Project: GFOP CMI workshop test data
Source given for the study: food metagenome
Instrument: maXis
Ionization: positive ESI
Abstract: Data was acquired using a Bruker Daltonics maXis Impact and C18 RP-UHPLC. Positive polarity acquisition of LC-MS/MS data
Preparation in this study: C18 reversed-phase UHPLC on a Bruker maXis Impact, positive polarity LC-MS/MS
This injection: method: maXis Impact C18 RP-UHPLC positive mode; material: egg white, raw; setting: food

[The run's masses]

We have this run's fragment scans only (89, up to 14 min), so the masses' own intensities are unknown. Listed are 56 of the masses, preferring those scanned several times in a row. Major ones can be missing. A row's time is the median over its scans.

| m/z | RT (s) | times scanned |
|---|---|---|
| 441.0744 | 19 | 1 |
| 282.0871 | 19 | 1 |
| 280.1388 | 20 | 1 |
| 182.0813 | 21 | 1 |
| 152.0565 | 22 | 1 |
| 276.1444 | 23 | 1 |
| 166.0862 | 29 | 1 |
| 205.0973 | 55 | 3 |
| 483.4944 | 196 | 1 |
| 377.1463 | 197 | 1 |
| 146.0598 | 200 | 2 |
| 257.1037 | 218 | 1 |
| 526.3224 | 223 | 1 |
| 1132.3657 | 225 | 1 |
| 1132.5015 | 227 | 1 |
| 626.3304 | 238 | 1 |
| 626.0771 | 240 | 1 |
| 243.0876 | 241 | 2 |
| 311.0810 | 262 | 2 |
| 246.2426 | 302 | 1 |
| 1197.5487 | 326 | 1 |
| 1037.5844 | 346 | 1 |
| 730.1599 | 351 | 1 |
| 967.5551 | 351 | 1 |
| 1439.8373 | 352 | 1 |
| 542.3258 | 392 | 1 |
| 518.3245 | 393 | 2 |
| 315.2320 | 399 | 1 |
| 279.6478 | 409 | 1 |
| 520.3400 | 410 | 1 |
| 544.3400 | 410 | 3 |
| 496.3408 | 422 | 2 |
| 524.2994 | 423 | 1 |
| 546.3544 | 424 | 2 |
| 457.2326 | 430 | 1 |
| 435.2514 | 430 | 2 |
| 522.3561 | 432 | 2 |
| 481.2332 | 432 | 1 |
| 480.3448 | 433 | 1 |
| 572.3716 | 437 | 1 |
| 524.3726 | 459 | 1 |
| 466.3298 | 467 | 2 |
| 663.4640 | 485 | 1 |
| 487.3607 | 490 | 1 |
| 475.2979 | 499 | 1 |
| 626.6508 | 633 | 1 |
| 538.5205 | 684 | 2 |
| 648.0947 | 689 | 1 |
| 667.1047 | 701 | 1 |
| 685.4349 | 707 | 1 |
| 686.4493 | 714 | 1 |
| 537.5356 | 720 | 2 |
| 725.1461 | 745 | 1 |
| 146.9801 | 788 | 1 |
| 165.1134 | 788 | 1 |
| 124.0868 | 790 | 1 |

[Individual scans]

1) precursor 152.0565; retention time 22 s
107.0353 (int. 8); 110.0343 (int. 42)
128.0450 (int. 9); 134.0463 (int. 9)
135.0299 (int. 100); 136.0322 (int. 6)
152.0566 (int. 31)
Level 2: guanine | C5H5N5O | [M+H]+ | Nc1nc(O)c2[nH]cnc2n1.
Peak formulas, by exact mass:
- m/z 110.0343 C4H4N3O+ (CH2N2 lost)
- m/z 134.0463 C5H4N5+ (H2O lost)
- m/z 135.0299 C5H3N4O+ (NH3 lost)
- m/z 152.0566 C5H6N5O+ precursor

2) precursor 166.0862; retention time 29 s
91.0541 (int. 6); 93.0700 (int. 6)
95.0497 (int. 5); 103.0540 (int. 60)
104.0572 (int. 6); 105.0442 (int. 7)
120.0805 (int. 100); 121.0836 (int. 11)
[M+H]+, C9H11NO2, NC(Cc1ccccc1)C(=O)O, Phenylalanine [level 2].
Peak formulas, by exact mass:
- m/z 91.0541 C7H7+ benzyl/tropylium
- m/z 93.0700 C7H9+ (*Cc1ccccc1)
- m/z 95.0497 C6H7O+ (C3H5NO lost)
- m/z 103.0540 C8H7+ (CH5NO2 lost)
- m/z 120.0805 C8H10N+ phenylalanine immonium

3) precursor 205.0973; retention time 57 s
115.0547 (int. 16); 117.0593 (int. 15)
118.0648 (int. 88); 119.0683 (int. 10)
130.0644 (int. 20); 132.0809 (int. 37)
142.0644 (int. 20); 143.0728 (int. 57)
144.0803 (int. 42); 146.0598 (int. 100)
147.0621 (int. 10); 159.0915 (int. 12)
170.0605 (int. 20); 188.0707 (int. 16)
C11H12N2O2, seen as [M+H]+. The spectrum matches Tryptophan, O=C(O)C(N)Cc1c[nH]c2ccccc12 (MSI level 2).
Peak formulas, by exact mass:
- m/z 115.0547 C9H7+ (C2H6N2O2 lost)
- m/z 118.0648 C8H8N+ (*c1c[nH]c2ccccc12)
- m/z 130.0644 C9H8N+ indolylmethyl (quinolinium)
- m/z 132.0809 C9H10N+ (*Cc1c[nH]c2ccccc12)
- m/z 142.0644 C10H8N+ (CH5NO2 lost)
- m/z 143.0728 C10H9N+•
- m/z 144.0803 C10H10N+ (CH3NO2 lost)
- m/z 146.0598 C9H8NO+ (C2H5NO lost)
- m/z 159.0915 C10H11N2+ tryptophan immonium
- m/z 170.0605 C11H8NO+ (H2O + NH3 lost)
- m/z 188.0707 C11H10NO2+ (NH3 lost)

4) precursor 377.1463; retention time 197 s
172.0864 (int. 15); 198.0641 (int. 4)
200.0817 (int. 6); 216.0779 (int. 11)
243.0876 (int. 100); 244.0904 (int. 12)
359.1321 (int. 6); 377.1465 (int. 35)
C17H20N4O6, seen as [M+H]+. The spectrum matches Riboflavin, Cc1cc2nc3c(=O)[nH]c(=O)nc-3n(CC(O)C(O)C(O)CO)c2cc1C (MSI level 2).
Peak formulas, by exact mass:
- m/z 172.0864 C10H10N3+
- m/z 200.0817 C11H10N3O+
- m/z 243.0876 C12H11N4O2+ (*n1c2nc(=O)[nH]c(=O)c-2nc2cc(C)c(C)cc21)
- m/z 377.1465 C17H21N4O6+ precursor

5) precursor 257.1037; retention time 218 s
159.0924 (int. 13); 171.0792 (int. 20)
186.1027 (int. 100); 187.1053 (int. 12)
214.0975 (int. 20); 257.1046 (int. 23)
[M+H]+ of C13H12N4O2, probably Lumiflavin, Cc1cc2nc3c(O)nc(=O)nc-3n(C)c2cc1C.
Peak formulas, by exact mass:
- m/z 159.0924 C10H11N2+ (C3H2N2O2 lost)
- m/z 171.0792 C10H9N3+•
- m/z 186.1027 C11H12N3+ (C2HNO2 lost)
- m/z 214.0975 C12H12N3O+ (HNCO lost)
- m/z 257.1046 C13H13N4O2+ precursor
Candidates for C13H12N4O2 [M+H]+, with the chance of each:
- Lumiflavin, Cc1cc2nc3c(O)nc(=O)nc-3n(C)c2cc1C, p=80%
- something else, p=20%

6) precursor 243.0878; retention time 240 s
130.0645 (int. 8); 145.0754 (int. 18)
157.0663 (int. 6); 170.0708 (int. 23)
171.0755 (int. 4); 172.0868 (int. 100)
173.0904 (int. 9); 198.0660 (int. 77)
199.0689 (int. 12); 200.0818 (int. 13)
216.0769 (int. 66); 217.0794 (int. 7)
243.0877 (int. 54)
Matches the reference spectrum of lumichrome. Formula C12H10N4O2, ion [M+H]+, structure Cc1cc2nc3[nH]c(=O)[nH]c(=O)c3nc2cc1C.
Peak formulas, by exact mass:
- m/z 130.0645 C9H8N+
- m/z 145.0754 C9H9N2+ (C3H2N2O2 lost)
- m/z 170.0708 C10H8N3+ (C2H3NO2 lost)
- m/z 172.0868 C10H10N3+ (C2HNO2 lost)
- m/z 198.0660 C11H8N3O+ (CH3NO lost)
- m/z 200.0818 C11H10N3O+ (HNCO lost)
- m/z 216.0769 C11H10N3O2+ (HCN lost)
- m/z 243.0877 C12H11N4O2+ precursor

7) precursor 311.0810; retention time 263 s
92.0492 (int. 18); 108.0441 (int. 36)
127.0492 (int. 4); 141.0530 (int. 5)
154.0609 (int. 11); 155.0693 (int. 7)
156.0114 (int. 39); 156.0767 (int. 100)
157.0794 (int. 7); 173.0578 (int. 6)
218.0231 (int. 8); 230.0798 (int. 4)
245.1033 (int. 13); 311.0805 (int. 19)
[M+H]+ of C12H14N4O4S, probably Sulfadimethoxine, COc1cc(NS(=O)(=O)c2ccc(N)cc2)nc(OC)n1.
Peak formulas, by exact mass:
- m/z 92.0492 C6H6N+ (*c1ccc(N)cc1)
- m/z 108.0441 C6H6NO+
- m/z 127.0492 C5H7N2O2+
- m/z 154.0609 C6H8N3O2+ (*Nc1cc(OC)nc(OC)n1)
- m/z 155.0693 C8H11O3+
- m/z 156.0114 C6H6NO2S+ (*S(=O)(=O)c1ccc(N)cc1)
- m/z 156.0767 C6H10N3O2+ (*Nc1cc(OC)nc(OC)n1)
- m/z 218.0231 C6H8N3O4S+ (*S(=O)(=O)Nc1cc(OC)nc(OC)n1)
- m/z 245.1033 C12H13N4O2+ (H2O2S lost)
- m/z 311.0805 C12H15N4O4S+ precursor
Candidates for C12H14N4O4S [M+H]+, with the chance of each:
- Sulfadimethoxine, COc1cc(NS(=O)(=O)c2ccc(N)cc2)nc(OC)n1, p=79%
- sulphamoprine, COc1cc(OC)nc(NS(=O)(=O)c2ccc(N)cc2)n1, p=9%
- Sulfadoxine, COc1ncnc(NS(=O)(=O)c2ccc(N)cc2)c1OC, p=5%
- something else, p=7%

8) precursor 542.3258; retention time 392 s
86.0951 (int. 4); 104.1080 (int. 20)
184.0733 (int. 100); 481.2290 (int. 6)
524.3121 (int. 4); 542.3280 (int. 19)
LPC 20:5, C28H48NO7P, [M+H]+; lysophosphatidylcholine by its class-specific fragments.
Peak formulas, by exact mass:
- m/z 184.0733 C5H15NO4P+
- m/z 524.3121 C28H47NO6P+ (H2O lost)
- m/z 542.3280 C28H49NO7P+ precursor

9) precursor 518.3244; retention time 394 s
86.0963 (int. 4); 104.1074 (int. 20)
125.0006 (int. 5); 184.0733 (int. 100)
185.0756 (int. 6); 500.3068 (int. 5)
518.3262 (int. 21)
Fragments are those of a lysophosphatidylcholine. Mass fits LPC 18:3, C26H48NO7P, as [M+H]+.
Peak formulas, by exact mass:
- m/z 86.0963 C5H12N+
- m/z 104.1074 C5H14NO+
- m/z 125.0006 C2H6O4P+
- m/z 184.0733 C5H15NO4P+
- m/z 518.3262 C26H49NO7P+ precursor

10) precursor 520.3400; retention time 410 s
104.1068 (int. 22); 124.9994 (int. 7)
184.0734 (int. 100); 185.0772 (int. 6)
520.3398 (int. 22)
Fragments are those of a lysophosphatidylcholine. Mass fits LPC 18:2, C26H50NO7P, as [M+H]+.
Peak formulas, by exact mass:
- m/z 104.1068 C5H14NO+
- m/z 124.9994 C2H6O4P+
- m/z 184.0734 C5H15NO4P+
- m/z 520.3398 C26H51NO7P+ precursor

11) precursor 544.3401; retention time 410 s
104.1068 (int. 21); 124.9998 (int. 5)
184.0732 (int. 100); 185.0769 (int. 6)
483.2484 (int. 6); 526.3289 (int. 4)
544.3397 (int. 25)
lysophosphatidylcholine; LPC 20:4; C28H50NO7P; [M+H]+.
Peak formulas, by exact mass:
- m/z 104.1068 C5H14NO+
- m/z 124.9998 C2H6O4P+
- m/z 184.0732 C5H15NO4P+
- m/z 526.3289 C28H49NO6P+ (H2O lost)
- m/z 544.3397 C28H51NO7P+ precursor

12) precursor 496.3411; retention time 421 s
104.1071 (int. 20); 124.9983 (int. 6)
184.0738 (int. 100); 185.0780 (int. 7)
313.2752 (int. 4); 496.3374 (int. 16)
LPC 16:0, C24H50NO7P, [M+H]+; lysophosphatidylcholine by its class-specific fragments.
Peak formulas, by exact mass:
- m/z 104.1071 C5H14NO+
- m/z 184.0738 C5H15NO4P+
- m/z 496.3374 C24H51NO7P+ precursor

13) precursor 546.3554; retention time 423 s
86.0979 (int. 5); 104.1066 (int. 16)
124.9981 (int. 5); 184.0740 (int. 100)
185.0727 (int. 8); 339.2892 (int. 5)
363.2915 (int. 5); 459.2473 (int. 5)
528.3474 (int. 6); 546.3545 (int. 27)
Fragments are those of a lysophosphatidylcholine. Mass fits LPC 20:3, C28H52NO7P, as [M+H]+.
Peak formulas, by exact mass:
- m/z 104.1066 C5H14NO+
- m/z 184.0740 C5H15NO4P+
- m/z 339.2892 C21H39O3+
- m/z 546.3545 C28H53NO7P+ precursor

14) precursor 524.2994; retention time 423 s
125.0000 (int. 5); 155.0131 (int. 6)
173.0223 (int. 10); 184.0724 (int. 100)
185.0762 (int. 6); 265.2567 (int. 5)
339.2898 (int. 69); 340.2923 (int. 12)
Lipid LPS 18:1 (C24H46NO9P, [M+H]+); chains and positions are not fixed.
Peak formulas, by exact mass:
- m/z 125.0000 C2H6O4P+
- m/z 184.0724 C5H15NO4P+
- m/z 339.2898 C21H39O3+

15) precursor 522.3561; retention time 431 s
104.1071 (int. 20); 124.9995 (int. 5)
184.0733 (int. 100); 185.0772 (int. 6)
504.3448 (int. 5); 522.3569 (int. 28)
[M+H]+ of LPC 18:1, C26H52NO7P (rule-based lipid annotation).
Peak formulas, by exact mass:
- m/z 104.1071 C5H14NO+
- m/z 124.9995 C2H6O4P+
- m/z 184.0733 C5H15NO4P+
- m/z 504.3448 C26H51NO6P+ (H2O lost)
- m/z 522.3569 C26H53NO7P+ precursor

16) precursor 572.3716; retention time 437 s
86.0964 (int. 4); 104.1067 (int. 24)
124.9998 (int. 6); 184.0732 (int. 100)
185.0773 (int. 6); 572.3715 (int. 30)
[M+H]+ of LPC 22:4, C30H54NO7P (rule-based lipid annotation).
Peak formulas, by exact mass:
- m/z 86.0964 C5H12N+
- m/z 104.1067 C5H14NO+
- m/z 124.9998 C2H6O4P+
- m/z 184.0732 C5H15NO4P+
- m/z 572.3715 C30H55NO7P+ precursor

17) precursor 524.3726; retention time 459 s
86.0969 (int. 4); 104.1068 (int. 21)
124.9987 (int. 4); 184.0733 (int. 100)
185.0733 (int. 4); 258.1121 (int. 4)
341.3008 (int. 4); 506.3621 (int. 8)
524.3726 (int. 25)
Lipid: LPC 18:0 (C26H54NO7P, [M+H]+).
Peak formulas, by exact mass:
- m/z 86.0969 C5H12N+
- m/z 104.1068 C5H14NO+
- m/z 184.0733 C5H15NO4P+
- m/z 506.3621 C26H53NO6P+ (H2O lost)
- m/z 524.3726 C26H55NO7P+ precursor

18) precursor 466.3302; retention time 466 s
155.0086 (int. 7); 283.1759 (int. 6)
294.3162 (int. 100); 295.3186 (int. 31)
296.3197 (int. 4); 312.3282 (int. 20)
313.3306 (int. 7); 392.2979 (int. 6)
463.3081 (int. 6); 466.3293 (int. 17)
LPE O-18:1, C23H48NO6P, [M+H]+ (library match). Double-bond position and branching are not determined.
Peak formulas, by exact mass:
- m/z 294.3162 C20H40N+
- m/z 466.3293 C23H49NO6P+ precursor

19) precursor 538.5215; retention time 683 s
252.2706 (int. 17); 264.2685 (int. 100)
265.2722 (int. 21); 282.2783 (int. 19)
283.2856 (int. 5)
[M+H]+ of Cer 18:1;O2/16:0, C34H67NO3 (rule-based lipid annotation).
Peak formulas, by exact mass:
- m/z 264.2685 C18H34N+
- m/z 282.2783 C18H36NO+

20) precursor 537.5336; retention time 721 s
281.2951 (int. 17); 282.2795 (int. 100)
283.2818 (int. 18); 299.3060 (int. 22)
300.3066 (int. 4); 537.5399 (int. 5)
[M+H]+ of C34H68N2O2; a weak lead is N-[2-(hexadecanoylamino)ethyl]hexadecanamide, CCCCCCCCCCCCCCCC(=O)NCCNC(=O)CCCCCCCCCCCCCCC or something close to it.
Peak formulas, by exact mass:
- m/z 281.2951 C18H37N2+
- m/z 282.2795 C18H36NO+
- m/z 299.3060 C18H39N2O+
- m/z 537.5399 C34H69N2O2+ precursor

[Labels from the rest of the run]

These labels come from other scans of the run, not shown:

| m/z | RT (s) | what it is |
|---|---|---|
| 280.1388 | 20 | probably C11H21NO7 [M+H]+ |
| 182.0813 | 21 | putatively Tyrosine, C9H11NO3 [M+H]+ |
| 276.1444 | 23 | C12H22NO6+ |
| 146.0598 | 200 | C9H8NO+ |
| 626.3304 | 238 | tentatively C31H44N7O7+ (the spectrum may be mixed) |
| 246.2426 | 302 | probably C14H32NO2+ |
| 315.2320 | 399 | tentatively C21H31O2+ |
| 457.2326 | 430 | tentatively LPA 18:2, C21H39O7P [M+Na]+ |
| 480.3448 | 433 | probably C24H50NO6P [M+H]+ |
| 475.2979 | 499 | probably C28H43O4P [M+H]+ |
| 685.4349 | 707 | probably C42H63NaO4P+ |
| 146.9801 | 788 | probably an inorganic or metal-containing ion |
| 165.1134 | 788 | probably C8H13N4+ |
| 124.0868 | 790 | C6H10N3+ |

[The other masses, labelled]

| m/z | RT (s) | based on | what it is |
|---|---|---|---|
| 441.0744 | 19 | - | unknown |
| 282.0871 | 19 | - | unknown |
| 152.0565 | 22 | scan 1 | putatively guanine, C5H5N5O [M+H]+ |
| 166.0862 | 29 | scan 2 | putatively Phenylalanine, C9H11NO2 [M+H]+ |
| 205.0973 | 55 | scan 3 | putatively Tryptophan, C11H12N2O2 [M+H]+ |
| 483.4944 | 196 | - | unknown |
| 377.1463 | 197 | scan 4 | putatively Riboflavin, C17H20N4O6 [M+H]+ |
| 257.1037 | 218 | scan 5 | likely Lumiflavin, C13H12N4O2 [M+H]+ |
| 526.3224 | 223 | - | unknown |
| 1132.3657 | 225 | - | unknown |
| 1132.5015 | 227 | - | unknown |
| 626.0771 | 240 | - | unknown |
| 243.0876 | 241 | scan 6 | putatively lumichrome, C12H10N4O2 [M+H]+ |
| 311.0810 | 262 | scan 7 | likely Sulfadimethoxine, C12H14N4O4S [M+H]+, often an added standard |
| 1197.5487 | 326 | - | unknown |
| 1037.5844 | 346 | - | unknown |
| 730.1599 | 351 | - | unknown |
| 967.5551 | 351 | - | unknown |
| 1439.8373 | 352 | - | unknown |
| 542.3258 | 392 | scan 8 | LPC 20:5, C28H48NO7P [M+H]+ |
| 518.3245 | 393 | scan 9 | LPC 18:3, C26H48NO7P [M+H]+ |
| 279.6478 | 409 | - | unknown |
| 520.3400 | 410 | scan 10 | LPC 18:2, C26H50NO7P [M+H]+ |
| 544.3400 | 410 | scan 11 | LPC 20:4, C28H50NO7P [M+H]+ |
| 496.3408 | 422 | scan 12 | LPC 16:0, C24H50NO7P [M+H]+ |
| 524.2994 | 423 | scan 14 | LPS 18:1, C24H46NO9P [M+H]+ |
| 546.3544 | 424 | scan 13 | LPC 20:3, C28H52NO7P [M+H]+ |
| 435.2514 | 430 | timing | probably [M+H]+ of the molecule that gives 457.2326 (tentatively LPA 18:2) |
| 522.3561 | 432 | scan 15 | LPC 18:1, C26H52NO7P [M+H]+ |
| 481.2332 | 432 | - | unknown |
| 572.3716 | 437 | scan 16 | LPC 22:4, C30H54NO7P [M+H]+ |
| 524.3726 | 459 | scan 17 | LPC 18:0, C26H54NO7P [M+H]+ |
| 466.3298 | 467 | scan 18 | putatively LPE O-18:1, C23H48NO6P [M+H]+ |
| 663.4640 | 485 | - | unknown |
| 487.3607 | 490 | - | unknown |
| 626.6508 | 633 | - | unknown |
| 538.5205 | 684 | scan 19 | Cer 18:1;O2/16:0, C34H67NO3 [M+H]+ |
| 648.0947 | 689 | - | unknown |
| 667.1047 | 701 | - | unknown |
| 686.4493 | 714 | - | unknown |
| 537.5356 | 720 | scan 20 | tentatively N-[2-(hexadecanoylamino)ethyl]hexadecanamide or an isomer, C34H68N2O2 [M+H]+, usually a lab contaminant |
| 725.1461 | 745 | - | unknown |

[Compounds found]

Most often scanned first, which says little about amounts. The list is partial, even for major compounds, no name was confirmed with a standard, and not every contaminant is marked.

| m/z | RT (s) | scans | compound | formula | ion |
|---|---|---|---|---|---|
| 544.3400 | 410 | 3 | LPC 20:4 | C28H50NO7P | [M+H]+ |
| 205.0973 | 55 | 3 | putatively Tryptophan | C11H12N2O2 | [M+H]+ |
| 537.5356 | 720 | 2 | tentatively N-[2-(hexadecanoylamino)ethyl]hexadecanamide or an isomer, usually a lab contaminant | C34H68N2O2 | [M+H]+ |
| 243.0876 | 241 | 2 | putatively lumichrome | C12H10N4O2 | [M+H]+ |
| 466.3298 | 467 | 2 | putatively LPE O-18:1 | C23H48NO6P | [M+H]+ |
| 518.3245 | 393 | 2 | LPC 18:3 | C26H48NO7P | [M+H]+ |
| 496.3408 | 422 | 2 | LPC 16:0 | C24H50NO7P | [M+H]+ |
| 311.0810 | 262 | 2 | likely Sulfadimethoxine, often an added standard | C12H14N4O4S | [M+H]+ |
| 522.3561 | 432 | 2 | LPC 18:1 | C26H52NO7P | [M+H]+ |
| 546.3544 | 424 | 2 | LPC 20:3 | C28H52NO7P | [M+H]+ |
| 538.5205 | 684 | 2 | Cer 18:1;O2/16:0 | C34H67NO3 | [M+H]+ |
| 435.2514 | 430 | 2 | tentatively LPA 18:2 | C21H39O7P | probably [M+H]+ |
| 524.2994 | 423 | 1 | LPS 18:1 | C24H46NO9P | [M+H]+ |
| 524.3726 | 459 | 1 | LPC 18:0 | C26H54NO7P | [M+H]+ |
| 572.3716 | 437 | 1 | LPC 22:4 | C30H54NO7P | [M+H]+ |
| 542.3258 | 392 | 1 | LPC 20:5 | C28H48NO7P | [M+H]+ |
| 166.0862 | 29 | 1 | putatively Phenylalanine | C9H11NO2 | [M+H]+ |
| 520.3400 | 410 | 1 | LPC 18:2 | C26H50NO7P | [M+H]+ |
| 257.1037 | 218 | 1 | likely Lumiflavin | C13H12N4O2 | [M+H]+ |
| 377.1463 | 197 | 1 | putatively Riboflavin | C17H20N4O6 | [M+H]+ |
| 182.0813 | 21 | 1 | putatively Tyrosine | C9H11NO3 | [M+H]+ |
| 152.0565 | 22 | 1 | putatively guanine | C5H5N5O | [M+H]+ |